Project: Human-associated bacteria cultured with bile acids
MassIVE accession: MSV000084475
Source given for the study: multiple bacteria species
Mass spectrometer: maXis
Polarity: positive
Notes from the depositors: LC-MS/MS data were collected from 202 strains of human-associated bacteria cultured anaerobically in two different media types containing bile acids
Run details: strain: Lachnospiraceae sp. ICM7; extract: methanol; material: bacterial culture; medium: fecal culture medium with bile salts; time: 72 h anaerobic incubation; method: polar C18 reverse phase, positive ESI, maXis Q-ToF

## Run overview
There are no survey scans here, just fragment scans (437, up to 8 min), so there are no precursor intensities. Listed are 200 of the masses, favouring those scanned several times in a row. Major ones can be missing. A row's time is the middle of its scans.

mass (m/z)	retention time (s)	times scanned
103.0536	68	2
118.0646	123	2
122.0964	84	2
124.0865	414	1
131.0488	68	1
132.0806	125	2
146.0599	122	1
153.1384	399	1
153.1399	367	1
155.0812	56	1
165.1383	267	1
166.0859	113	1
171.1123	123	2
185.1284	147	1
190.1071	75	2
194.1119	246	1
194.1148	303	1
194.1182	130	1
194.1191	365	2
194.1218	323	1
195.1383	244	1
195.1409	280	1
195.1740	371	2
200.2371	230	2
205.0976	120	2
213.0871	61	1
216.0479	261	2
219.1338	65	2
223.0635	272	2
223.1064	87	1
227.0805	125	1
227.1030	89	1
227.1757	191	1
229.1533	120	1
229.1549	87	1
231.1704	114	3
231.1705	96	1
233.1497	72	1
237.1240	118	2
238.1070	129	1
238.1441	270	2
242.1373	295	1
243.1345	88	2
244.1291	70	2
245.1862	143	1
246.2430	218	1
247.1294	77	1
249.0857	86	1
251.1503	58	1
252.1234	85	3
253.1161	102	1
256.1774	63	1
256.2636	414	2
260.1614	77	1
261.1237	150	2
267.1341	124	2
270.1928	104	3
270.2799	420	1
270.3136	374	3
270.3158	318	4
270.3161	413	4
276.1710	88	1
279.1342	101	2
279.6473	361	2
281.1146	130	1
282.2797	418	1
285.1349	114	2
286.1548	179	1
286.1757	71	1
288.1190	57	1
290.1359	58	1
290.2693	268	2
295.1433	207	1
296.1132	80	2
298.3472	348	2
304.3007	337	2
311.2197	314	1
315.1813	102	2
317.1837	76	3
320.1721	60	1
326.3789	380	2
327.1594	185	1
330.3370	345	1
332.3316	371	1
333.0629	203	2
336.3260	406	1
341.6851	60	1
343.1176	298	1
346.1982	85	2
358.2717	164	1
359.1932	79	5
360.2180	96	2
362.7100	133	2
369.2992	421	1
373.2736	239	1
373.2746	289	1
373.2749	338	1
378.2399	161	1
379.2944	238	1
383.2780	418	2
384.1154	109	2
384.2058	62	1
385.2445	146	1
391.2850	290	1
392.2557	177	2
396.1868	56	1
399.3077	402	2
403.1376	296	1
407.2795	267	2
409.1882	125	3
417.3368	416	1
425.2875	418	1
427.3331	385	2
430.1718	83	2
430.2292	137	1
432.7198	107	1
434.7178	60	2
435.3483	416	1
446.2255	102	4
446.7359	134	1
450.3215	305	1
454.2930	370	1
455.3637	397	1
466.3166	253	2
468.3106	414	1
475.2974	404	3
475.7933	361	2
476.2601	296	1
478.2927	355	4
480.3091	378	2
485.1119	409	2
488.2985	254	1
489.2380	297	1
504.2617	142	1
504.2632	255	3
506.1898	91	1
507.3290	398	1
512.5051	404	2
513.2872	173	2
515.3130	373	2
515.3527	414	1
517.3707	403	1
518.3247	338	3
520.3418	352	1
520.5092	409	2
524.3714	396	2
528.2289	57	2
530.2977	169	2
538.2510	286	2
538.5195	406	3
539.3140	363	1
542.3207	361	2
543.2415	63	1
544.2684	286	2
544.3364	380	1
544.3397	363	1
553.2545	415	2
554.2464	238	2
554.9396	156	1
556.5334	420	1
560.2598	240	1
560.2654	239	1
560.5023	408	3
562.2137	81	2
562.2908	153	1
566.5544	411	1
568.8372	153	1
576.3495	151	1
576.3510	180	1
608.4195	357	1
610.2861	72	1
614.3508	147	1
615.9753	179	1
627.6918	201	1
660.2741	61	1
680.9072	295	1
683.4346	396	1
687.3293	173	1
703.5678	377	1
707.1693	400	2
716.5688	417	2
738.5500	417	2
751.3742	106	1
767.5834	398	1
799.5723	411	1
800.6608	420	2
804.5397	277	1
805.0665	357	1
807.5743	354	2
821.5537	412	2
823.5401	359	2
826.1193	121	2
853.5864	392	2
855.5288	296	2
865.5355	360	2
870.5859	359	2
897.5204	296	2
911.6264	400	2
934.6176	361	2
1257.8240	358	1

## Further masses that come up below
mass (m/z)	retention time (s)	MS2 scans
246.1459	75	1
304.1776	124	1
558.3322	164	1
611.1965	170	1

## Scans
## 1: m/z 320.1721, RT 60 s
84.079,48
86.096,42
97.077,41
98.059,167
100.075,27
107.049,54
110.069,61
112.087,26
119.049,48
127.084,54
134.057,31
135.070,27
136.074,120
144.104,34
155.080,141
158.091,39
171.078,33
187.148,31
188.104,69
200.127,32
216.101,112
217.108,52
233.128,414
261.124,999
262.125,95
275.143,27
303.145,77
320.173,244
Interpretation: Tentatively N=C(N)NCCCC1NC(=O)C(Cc2ccc(O)cc2)NC1=O or a related isomer (C15H21N5O3, [M+H]+). (p = 0.64).
Fragment ions: 320.173: C15H22N5O3+ (precursor); 303.145: C15H19N4O3+; 261.124: C14H17N2O3+; 233.128: C13H17N2O2+; 217.108: C11H13N4O+; 155.080: C5H9N5O+•; 119.049: C8H7O+; 107.049: C7H7O+; 98.059: C5H8NO+; 86.096: C5H12N+

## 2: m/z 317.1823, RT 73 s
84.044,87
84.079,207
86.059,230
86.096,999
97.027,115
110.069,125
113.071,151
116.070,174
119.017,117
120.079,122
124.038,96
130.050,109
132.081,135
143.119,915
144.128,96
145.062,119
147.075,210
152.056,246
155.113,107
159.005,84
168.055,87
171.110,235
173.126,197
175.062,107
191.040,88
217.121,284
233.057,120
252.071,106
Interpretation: Likely formula C13H24N4O5 ([M+H]+, ion C13H25N4O5+). This scan alone may not settle the call. (p = 0.92).
Structure candidates for C13H24N4O5 [M+H]+, most likely first: Gly-Leu-Gln, CC(C)CC(NC(=O)CN)C(=O)NC(CCC(N)=O)C(=O)O (15%); Gly-Ile-Gln, CCC(C)C(NC(=O)CN)C(=O)NC(CCC(N)=O)C(=O)O (11%); something else (74%)
Fragment ions: 217.121: C12H15N3O+•; 175.062: C10H9NO2+•; 168.055: C10H6N3+; 143.119: C7H15N2O+; 132.081: C9H10N+; 130.050: C5H8NO3+; 116.070: C5H10NO2+; 113.071: C5H9N2O+; 97.027: C3H3N3O+•; 86.096: C5H12N+; 86.059: C4H8NO+; 84.044: C4H6NO+

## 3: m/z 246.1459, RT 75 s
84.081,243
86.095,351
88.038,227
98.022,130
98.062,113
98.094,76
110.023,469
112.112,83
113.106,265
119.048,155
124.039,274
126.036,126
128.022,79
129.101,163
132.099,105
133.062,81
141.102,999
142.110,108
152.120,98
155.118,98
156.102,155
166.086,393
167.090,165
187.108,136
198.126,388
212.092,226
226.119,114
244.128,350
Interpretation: Tentatively Asn-Leu, CC(C)CC(NC(=O)C(N)CC(N)=O)C(=O)O or a related isomer (C10H19N3O4, [M+H]+). (p = 0.50).
Structure candidates for C10H19N3O4 [M+H]+, most likely first: Asn-Leu, CC(C)CC(NC(=O)C(N)CC(N)=O)C(=O)O (41%); Asparaginyl-Isoleucine, CCC(C)C(NC(=O)C(N)CC(N)=O)C(=O)O (3%); something else (56%)
Fragment ions: 166.086: C9H12NO2+; 156.102: C8H14NO2+; 155.118: C8H15N2O+; 141.102: C7H13N2O+; 124.039: C6H6NO2+; 119.048: C8H7O+; 112.112: C7H14N+; 110.023: C5H4NO2+; 84.081: C5H10N+

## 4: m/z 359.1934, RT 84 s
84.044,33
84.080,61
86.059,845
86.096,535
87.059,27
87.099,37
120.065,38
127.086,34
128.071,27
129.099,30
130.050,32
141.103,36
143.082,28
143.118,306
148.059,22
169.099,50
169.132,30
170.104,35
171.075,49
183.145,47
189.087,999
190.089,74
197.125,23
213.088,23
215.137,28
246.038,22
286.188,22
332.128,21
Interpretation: Likely formula C15H26N4O6 ([M+H]+, ion C15H27N4O6+). (p = 0.95).
Structure candidates for C15H26N4O6 [M+H]+, most likely first: CC(C)CC(NC(=O)CN)C(=O)N1CC(O)CC1C(=O)NCC(=O)O (in silico) (10%); CCC(C)C(NC(=O)CN)C(=O)N1CC(O)CC1C(=O)NCC(=O)O (in silico) (4%); something else (86%)
Fragment ions: 189.087: C7H13N2O4+; 171.075: C7H11N2O3+; 143.118: C7H15N2O+; 86.096: C5H12N+; 86.059: C4H8NO+; 84.080: C5H10N+

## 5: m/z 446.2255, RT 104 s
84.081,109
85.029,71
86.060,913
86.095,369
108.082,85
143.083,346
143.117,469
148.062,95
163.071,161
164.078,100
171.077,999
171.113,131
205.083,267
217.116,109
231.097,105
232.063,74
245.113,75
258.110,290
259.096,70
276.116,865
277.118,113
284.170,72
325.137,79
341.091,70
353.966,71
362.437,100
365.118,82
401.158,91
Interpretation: Likely formula C18H31N5O8 ([M+H]+, ion C18H32N5O8+). (p = 0.94).
Structure candidates for C18H31N5O8 [M+H]+, most likely first: CC(C)CC(NC(=O)CN)C(=O)N1CC(O)CC1C(=O)NCC(=O)NC(CO)C(=O)O (in silico) (7%); CCC(C)C(NC(=O)CN)C(=O)N1CC(O)CC1C(=O)NCC(=O)NC(CO)C(=O)O (in silico) (4%); something else (89%)
Fragment ions: 284.170: C11H26NO7+; 259.096: C15H15O4+; 258.110: C12H18O6+•; 245.113: C10H17N2O5+; 231.097: C9H15N2O5+; 205.083: C10H11N3O2+•; 171.113: C8H15N2O2+; 171.077: C7H11N2O3+; 163.071: C5H11N2O4+; 148.062: C6H6N5+; 143.117: C7H15N2O+; 86.095: C5H12N+; 86.060: C4H8NO+; 85.029: C4H5O2+; 84.081: C5H10N+

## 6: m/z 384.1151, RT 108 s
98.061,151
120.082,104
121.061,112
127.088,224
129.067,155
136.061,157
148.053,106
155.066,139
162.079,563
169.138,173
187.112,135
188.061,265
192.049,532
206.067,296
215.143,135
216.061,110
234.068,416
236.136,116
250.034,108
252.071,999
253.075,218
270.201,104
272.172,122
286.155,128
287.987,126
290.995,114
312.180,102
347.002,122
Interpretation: Likely S-N6-succinyladenosine, O=C(O)CC(Nc1ncnc2c1ncn2C1OC(CO)C(O)C1O)C(=O)O or a close isomer (C14H17N5O8, [M+H]+). (p = 0.74).
Structure candidates for C14H17N5O8 [M+H]+, most likely first: S-N6-succinyladenosine, O=C(O)CC(Nc1ncnc2c1ncn2C1OC(CO)C(O)C1O)C(=O)O (49%); something else (51%)
Fragment ions: 216.061: C7H10N3O5+; 206.067: C8H8N5O2+; 192.049: C6H10NO6+; 162.079: C9H10N2O+•; 155.066: C3H11N2O5+; 121.061: C3H9N2O3+; 98.061: C5H8NO+

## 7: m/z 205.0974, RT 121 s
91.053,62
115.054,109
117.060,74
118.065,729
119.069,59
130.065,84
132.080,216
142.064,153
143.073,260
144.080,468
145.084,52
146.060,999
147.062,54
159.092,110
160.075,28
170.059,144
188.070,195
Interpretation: Neutral formula C11H12N2O2 ([M+H]+); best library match Tryptophan, SMILES NC(Cc1c[nH]c2ccccc12)C(=O)O.
Fragment ions: 188.070: C11H10NO2+; 170.059: C11H8NO+; 159.092: C10H11N2+ tryptophan immonium; 146.060: C9H8NO+; 144.080: C10H10N+; 143.073: C10H9N+•; 142.064: C10H8N+; 132.080: C9H10N+ (piece *Cc1c[nH]c2ccccc12); 130.065: C9H8N+ indolylmethyl (quinolinium); 118.065: C8H8N+ (piece *c1c[nH]c2ccccc12); 115.054: C9H7+; 91.053: C7H7+

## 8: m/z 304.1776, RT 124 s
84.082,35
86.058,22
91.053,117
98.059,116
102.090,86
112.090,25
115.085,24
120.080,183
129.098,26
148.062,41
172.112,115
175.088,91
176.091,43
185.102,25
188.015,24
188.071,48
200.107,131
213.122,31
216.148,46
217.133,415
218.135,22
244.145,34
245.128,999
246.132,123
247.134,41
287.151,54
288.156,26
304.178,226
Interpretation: Likely N=C(N)NCCCC1NC(=O)C(Cc2ccccc2)NC1=O or a close isomer (C15H21N5O2, [M+H]+). (p = 0.73).
Fragment ions: 304.178: C15H22N5O2+ (precursor); 287.151: C15H19N4O2+; 245.128: C14H17N2O2+; 217.133: C13H17N2O+; 216.148: C13H18N3+; 200.107: C13H14NO+; 172.112: C12H14N+; 148.062: C6H6N5+; 120.080: C8H10N+; 102.090: C5H12NO+; 98.059: C5H8NO+; 91.053: C7H7+

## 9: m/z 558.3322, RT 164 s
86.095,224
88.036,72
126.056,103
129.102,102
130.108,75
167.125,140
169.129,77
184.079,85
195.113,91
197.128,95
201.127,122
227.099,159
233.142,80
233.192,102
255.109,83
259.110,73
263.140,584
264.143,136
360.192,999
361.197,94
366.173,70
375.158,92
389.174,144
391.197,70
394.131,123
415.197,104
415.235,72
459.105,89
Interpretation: [M+H]+ of C34H43N3O4, probably Cc1cc(CCCC(CC(=O)NO)C(=O)NC(C(=O)NC(C)c2ccccc2)C(C)(C)C)ccc1-c1ccccc1. This scan alone may not settle the call. (p = 0.78).
Structure candidates for C34H43N3O4 [M+H]+, most likely first: Cc1cc(CCCC(CC(=O)NO)C(=O)NC(C(=O)NC(C)c2ccccc2)C(C)(C)C)ccc1-c1ccccc1 (78%); something else (22%)
Fragment ions: 415.235: C27H31N2O2+; 389.174: C25H25O4+; 375.158: C24H23O4+; 360.192: C19H26N3O4+; 263.140: C14H19N2O3+; 201.127: C14H17O+; 197.128: C10H17N2O2+; 195.113: C10H15N2O2+; 129.102: C6H13N2O+

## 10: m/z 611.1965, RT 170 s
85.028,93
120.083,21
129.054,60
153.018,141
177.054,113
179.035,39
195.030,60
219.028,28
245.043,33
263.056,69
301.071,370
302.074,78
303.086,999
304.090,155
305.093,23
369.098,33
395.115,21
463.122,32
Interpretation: [M+H]+ of Hesperidin (C28H34O15); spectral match. COc1ccc(C2CC(=O)c3c(O)cc(OC4OC(COC5OC(C)C(O)C(O)C5O)C(O)C(O)C4O)cc3O2)cc1O The isomer Neohesperidin (COc1ccc(C2CC(=O)c3c(O)cc(OC4OC(CO)C(O)C(O)C4OC4OC(C)C(O)C(O)C4O)cc3O2)cc1O) fits about as well.
Fragment ions: 303.086: C16H15O6+; 301.071: C16H13O6+; 245.043: C13H9O5+; 219.028: C11H7O5+; 177.054: C10H9O3+; 153.018: C7H5O4+; 129.054: C6H9O3+; 85.028: C4H5O2+

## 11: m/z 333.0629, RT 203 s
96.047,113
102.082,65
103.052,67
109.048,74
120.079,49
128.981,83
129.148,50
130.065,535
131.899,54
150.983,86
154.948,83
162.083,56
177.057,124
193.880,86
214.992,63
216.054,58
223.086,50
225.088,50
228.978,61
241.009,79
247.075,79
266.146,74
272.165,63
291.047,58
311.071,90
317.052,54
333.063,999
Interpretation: [M+Na]+ of C12H14N4O4S; best candidate, uncertain: Sulfadimethoxine, COc1cc(NS(=O)(=O)c2ccc(N)cc2)nc(OC)n1. Another ion of the same compound would help confirm this. (p = 0.54).
Fragment ions: 333.063: C12H14N4NaO4S+ (precursor); 247.075: C10H14N3NaOS+•; 150.983: C5H4NaO2S+; 130.065: C9H8N+

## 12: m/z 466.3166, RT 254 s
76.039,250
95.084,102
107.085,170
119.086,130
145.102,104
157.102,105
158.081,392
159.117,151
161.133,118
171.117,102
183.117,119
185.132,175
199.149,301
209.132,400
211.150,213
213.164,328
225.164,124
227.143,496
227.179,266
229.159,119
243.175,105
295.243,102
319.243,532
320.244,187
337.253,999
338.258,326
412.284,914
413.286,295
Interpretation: C26H43NO6, seen as [M+H]+. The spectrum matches glycocholic acid, CC(CCC(O)=NCC(=O)O)C1CCC2C3C(O)CC4CC(O)CCC4(C)C3CC(O)C12C (MSI level 2).
Fragment ions: 412.284: C26H38NO3+; 337.253: C24H33O+; 229.159: C16H21O+; 227.179: C17H23+; 227.143: C16H19O+; 225.164: C17H21+; 213.164: C16H21+; 209.132: C16H17+; 199.149: C15H19+; 185.132: C14H17+; 183.117: C14H15+; 171.117: C13H15+; 161.133: C12H17+; 159.117: C12H15+; 158.081: C7H12NO3+ (piece *C(C)CCC(O)=NCC(=O)O); 119.086: C9H11+; 107.085: C8H11+

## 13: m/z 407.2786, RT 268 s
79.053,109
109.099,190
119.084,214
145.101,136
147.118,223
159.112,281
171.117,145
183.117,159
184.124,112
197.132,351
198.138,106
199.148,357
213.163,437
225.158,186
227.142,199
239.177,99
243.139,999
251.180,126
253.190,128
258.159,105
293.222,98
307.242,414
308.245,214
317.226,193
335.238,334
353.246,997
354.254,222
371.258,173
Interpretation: Level 3: C24H38O5 | [M+H]+ | 3-alpha-7-beta-12-keto or isomer | C1C(O)CCC2(C)C1CC(O)C1C2CC(=O)C2(C)C(C(C)CCC(=O)O)CCC12.
Fragment ions: 371.258: C24H35O3+; 353.246: C24H33O2+; 335.238: C24H31O+; 317.226: C24H29+; 307.242: C23H31+; 213.163: C16H21+; 199.148: C15H19+; 197.132: C15H17+; 183.117: C14H15+; 171.117: C13H15+; 145.101: C11H13+

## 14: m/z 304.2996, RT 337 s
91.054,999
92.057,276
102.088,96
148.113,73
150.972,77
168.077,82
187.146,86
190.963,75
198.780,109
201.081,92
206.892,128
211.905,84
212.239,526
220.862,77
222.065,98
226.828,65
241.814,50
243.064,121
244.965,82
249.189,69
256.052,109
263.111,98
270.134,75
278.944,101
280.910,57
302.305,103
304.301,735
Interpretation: Tentatively Benzododecinium, CCCCCCCCCCCC[N+](C)(C)Cc1ccccc1 or a related isomer (C21H38N, [M]+).

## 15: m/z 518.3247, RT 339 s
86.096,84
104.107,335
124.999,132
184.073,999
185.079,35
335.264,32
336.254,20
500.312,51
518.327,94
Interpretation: Lipid: LPC 18:3 (C26H48NO7P, [M+H]+). The chain is known only by its carbons and double bonds.
Fragment ions: 518.327: C26H49NO7P+ (precursor); 500.312: C26H47NO6P+; 184.073: C5H15NO4P+; 124.999: C2H6O4P+; 104.107: C5H14NO+; 86.096: C5H12N+

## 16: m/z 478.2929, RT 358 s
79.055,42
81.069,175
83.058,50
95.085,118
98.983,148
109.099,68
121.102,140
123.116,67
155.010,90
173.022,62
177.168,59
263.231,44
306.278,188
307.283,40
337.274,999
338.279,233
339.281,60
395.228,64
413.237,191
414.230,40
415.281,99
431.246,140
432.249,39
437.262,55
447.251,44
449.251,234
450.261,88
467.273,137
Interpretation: LPE 18:2, C23H44NO7P, [M+H]+; lysophosphatidylethanolamine by its class-specific fragments. The chain is known only by its carbons and double bonds.
Fragment ions: 450.261: C21H41NO7P+; 447.251: C22H40O7P+; 337.274: C21H37O3+; 306.278: C20H36NO+; 155.010: C3H8O5P+; 123.116: C9H15+; 98.983: H4O4P+; 95.085: C7H11+; 81.069: C6H9+; 79.055: C6H7+

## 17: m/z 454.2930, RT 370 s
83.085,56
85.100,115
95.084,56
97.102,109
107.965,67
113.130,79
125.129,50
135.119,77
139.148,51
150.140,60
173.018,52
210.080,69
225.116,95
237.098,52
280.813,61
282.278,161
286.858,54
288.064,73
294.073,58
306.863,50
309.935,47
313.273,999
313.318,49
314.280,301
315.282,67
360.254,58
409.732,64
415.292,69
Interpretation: Fragments are those of a lysophosphatidylethanolamine. Mass fits LPE 16:0, C21H44NO7P, as [M+H]+.
Fragment ions: 313.273: C19H37O3+; 282.278: C18H36NO+; 139.148: C10H19+; 97.102: C7H13+; 85.100: C6H13+; 83.085: C6H11+

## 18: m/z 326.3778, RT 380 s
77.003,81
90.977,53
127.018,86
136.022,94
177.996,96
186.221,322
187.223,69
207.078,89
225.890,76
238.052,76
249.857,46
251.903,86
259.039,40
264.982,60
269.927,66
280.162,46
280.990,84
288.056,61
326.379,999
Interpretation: Tentatively Didecyl-dimethylammonium, CCCCCCCCCC[N+](C)(C)CCCCCCCCCC or a related isomer (C22H48N, [M]+).

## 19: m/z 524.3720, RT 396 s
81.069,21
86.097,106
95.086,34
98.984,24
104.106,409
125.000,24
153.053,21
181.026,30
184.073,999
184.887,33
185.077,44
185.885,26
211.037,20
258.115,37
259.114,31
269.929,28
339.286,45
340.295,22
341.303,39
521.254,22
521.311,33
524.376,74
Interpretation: Fragments are those of a lysophosphatidylcholine. Mass fits LPC 18:0, C26H54NO7P, as [M+H]+. Branching and the place of the chain on the backbone are not determined.
Fragment ions: 524.376: C26H55NO7P+ (precursor); 184.073: C5H15NO4P+; 86.097: C5H12N+

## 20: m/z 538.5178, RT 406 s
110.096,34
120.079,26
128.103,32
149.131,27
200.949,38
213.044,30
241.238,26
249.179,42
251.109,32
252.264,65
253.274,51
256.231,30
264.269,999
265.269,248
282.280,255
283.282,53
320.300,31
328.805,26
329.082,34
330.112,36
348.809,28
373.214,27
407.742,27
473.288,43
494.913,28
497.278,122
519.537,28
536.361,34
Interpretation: [M+H]+ of Cer 18:1;O2/16:0, C34H67NO3 (rule-based lipid annotation). Double-bond positions are not determined.
Fragment ions: 282.280: C18H36NO+; 264.269: C18H34N+

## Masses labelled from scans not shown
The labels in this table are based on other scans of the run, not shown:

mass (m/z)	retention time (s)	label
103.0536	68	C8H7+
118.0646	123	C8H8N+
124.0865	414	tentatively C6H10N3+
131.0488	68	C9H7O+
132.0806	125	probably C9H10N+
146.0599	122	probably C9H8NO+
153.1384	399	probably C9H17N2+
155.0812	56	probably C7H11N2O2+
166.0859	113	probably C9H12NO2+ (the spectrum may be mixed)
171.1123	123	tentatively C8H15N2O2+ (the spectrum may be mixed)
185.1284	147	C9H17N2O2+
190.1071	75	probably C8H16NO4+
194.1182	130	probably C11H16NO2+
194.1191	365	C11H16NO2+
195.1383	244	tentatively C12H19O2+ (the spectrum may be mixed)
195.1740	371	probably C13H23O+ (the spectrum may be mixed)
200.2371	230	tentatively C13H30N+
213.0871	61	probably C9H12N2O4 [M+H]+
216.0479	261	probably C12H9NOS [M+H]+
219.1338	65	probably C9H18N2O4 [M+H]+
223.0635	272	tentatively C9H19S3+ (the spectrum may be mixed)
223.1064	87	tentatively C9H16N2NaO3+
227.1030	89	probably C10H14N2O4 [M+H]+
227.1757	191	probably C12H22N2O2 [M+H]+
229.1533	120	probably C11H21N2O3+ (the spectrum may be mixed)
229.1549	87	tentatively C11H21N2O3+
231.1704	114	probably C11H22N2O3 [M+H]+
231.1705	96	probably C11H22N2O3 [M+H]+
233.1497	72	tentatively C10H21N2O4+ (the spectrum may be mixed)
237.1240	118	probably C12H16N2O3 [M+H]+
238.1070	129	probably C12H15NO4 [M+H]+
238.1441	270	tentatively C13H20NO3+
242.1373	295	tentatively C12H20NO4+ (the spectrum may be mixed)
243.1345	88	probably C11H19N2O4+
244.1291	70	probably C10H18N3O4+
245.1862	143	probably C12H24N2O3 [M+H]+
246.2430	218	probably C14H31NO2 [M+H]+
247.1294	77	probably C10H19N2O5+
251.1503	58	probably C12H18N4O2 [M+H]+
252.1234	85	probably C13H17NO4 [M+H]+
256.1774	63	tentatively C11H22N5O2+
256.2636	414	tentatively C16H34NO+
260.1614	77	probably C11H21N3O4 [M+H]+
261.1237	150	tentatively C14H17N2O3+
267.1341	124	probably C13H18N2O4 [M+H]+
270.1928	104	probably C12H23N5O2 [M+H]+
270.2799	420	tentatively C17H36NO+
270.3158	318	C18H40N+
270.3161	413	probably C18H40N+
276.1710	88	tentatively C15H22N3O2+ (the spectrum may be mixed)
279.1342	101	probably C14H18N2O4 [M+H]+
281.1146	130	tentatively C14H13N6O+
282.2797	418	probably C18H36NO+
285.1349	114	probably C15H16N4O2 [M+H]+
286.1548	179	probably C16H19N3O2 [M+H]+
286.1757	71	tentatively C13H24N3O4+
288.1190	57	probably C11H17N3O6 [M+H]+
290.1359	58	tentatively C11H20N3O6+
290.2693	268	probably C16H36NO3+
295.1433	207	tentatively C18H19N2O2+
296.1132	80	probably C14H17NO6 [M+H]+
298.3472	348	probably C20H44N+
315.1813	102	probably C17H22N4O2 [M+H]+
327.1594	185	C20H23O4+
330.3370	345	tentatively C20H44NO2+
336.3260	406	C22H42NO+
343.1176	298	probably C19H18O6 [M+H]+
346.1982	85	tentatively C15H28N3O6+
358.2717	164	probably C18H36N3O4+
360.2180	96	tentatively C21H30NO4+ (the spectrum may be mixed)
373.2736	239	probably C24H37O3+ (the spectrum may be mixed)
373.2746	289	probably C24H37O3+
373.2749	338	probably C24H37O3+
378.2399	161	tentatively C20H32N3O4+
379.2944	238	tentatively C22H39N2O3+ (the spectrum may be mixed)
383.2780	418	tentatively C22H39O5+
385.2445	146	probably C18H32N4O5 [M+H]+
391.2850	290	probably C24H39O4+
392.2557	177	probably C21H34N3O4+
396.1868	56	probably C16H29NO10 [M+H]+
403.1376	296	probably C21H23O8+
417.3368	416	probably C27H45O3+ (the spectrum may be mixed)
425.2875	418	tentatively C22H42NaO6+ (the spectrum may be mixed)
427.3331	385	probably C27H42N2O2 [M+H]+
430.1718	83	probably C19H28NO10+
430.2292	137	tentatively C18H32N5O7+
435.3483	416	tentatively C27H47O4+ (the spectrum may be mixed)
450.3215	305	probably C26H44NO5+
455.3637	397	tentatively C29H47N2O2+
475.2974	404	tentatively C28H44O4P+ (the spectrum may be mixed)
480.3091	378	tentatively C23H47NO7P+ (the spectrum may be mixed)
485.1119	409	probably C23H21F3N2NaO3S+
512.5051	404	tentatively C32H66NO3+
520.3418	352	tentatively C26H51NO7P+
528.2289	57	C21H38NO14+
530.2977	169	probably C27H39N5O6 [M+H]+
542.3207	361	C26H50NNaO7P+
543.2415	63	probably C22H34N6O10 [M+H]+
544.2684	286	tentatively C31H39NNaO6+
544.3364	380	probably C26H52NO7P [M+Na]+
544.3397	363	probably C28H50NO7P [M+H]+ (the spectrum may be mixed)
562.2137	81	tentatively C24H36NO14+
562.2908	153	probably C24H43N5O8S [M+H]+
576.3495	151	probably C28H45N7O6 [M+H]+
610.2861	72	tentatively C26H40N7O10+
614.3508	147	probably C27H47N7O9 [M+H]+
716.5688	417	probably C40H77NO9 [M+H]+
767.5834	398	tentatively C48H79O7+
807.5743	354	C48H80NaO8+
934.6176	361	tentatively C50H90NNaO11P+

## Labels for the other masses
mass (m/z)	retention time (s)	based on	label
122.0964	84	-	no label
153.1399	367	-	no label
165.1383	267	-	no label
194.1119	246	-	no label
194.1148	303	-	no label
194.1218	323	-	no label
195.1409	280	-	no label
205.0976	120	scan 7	putatively Tryptophan, C11H12N2O2 [M+H]+
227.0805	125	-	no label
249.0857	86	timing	probably [M+Na]+ of the molecule that gives 227.1030 (C10H14N2O4)
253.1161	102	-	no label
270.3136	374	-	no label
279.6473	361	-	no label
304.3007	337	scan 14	tentatively Benzododecinium or an isomer, C21H38N [M]+, usually a lab contaminant
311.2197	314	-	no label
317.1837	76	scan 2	probably C13H24N4O5 [M+H]+
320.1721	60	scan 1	tentatively N=C(N)NCCCC1NC(=O)C(Cc2ccc(O)cc2)NC1=O or an isomer, C15H21N5O3 [M+H]+
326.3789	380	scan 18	tentatively Didecyl-dimethylammonium or an isomer, C22H48N [M]+, usually a lab contaminant
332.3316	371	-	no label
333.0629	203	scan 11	tentatively Sulfadimethoxine, C12H14N4O4S [M+Na]+, often an added standard
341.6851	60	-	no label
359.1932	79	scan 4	probably C15H26N4O6 [M+H]+
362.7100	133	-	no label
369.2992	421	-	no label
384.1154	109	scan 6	likely S-N6-succinyladenosine or an isomer, C14H17N5O8 [M+H]+
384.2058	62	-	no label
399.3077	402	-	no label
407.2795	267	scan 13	tentatively 3-alpha-7-beta-12-keto or an isomer, C24H38O5 [M+H]+
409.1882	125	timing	probably [2M+H]+ of the molecule that gives 205.0976 (putatively Tryptophan)
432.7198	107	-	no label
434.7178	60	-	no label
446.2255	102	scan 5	probably C18H31N5O8 [M+H]+
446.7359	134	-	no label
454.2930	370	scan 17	LPE 16:0, C21H44NO7P [M+H]+
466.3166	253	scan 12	putatively glycocholic acid, C26H43NO6 [M+H]+
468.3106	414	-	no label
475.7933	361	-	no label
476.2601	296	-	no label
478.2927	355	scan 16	LPE 18:2, C23H44NO7P [M+H]+
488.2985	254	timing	probably [M+Na]+ of the molecule that gives 466.3166 (putatively glycocholic acid)
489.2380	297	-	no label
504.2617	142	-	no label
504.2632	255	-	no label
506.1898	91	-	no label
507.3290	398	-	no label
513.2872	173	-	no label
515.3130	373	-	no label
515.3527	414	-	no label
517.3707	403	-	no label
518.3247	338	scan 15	LPC 18:3, C26H48NO7P [M+H]+
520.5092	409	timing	probably [M+H-H2O]+ of the molecule that gives 538.5195 (Cer 18:1;O2/16:0)
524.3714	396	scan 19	LPC 18:0, C26H54NO7P [M+H]+
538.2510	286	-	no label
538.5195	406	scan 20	Cer 18:1;O2/16:0, C34H67NO3 [M+H]+
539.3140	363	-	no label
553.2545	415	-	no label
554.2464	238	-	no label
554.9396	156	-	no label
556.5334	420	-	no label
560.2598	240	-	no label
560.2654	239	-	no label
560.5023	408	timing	probably [M+Na]+ of the molecule that gives 538.5195 (Cer 18:1;O2/16:0)
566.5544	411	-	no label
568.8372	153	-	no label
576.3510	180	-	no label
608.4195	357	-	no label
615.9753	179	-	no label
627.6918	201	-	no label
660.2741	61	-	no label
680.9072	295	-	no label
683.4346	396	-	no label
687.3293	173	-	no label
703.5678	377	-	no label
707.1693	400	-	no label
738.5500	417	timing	probably [M+Na]+ of the molecule that gives 716.5688 (C40H77NO9)
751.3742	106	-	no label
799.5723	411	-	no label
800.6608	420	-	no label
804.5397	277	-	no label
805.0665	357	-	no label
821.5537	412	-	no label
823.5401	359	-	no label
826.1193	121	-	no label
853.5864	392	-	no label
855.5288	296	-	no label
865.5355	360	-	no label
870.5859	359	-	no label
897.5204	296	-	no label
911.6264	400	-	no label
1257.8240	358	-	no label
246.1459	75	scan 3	tentatively Asn-Leu or an isomer, C10H19N3O4 [M+H]+
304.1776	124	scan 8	likely N=C(N)NCCCC1NC(=O)C(Cc2ccccc2)NC1=O or an isomer, C15H21N5O2 [M+H]+
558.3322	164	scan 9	likely Cc1cc(CCCC(CC(=O)NO)C(=O)NC(C(=O)NC(C)c2ccccc2)C(C)(C)C)ccc1-c1ccccc1, C34H43N3O4 [M+H]+
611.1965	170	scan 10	putatively Hesperidin or an isomer, C28H34O15 [M+H]+

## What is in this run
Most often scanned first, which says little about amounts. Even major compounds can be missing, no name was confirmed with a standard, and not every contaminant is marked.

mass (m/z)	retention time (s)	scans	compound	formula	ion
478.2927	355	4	LPE 18:2	C23H44NO7P	[M+H]+
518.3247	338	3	LPC 18:3	C26H48NO7P	[M+H]+
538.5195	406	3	Cer 18:1;O2/16:0	C34H67NO3	[M+H]+
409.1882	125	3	putatively Tryptophan	C11H12N2O2	probably [2M+H]+
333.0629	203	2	tentatively Sulfadimethoxine, often an added standard	C12H14N4O4S	[M+Na]+
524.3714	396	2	LPC 18:0	C26H54NO7P	[M+H]+
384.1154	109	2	likely S-N6-succinyladenosine or an isomer	C14H17N5O8	[M+H]+
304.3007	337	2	tentatively Benzododecinium or an isomer, usually a lab contaminant	C21H38N	[M]+
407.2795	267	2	tentatively 3-alpha-7-beta-12-keto or an isomer	C24H38O5	[M+H]+
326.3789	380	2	tentatively Didecyl-dimethylammonium or an isomer, usually a lab contaminant	C22H48N	[M]+
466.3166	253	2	putatively glycocholic acid	C26H43NO6	[M+H]+
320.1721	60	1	tentatively N=C(N)NCCCC1NC(=O)C(Cc2ccc(O)cc2)NC1=O or an isomer	C15H21N5O3	[M+H]+
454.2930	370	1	LPE 16:0	C21H44NO7P	[M+H]+
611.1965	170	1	putatively Hesperidin or an isomer	C28H34O15	[M+H]+
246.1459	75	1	tentatively Asn-Leu or an isomer	C10H19N3O4	[M+H]+
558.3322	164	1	likely Cc1cc(CCCC(CC(=O)NO)C(=O)NC(C(=O)NC(C)c2ccccc2)C(C)(C)C)ccc1-c1ccccc1	C34H43N3O4	[M+H]+
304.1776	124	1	likely N=C(N)NCCCC1NC(=O)C(Cc2ccccc2)NC1=O or an isomer	C15H21N5O2	[M+H]+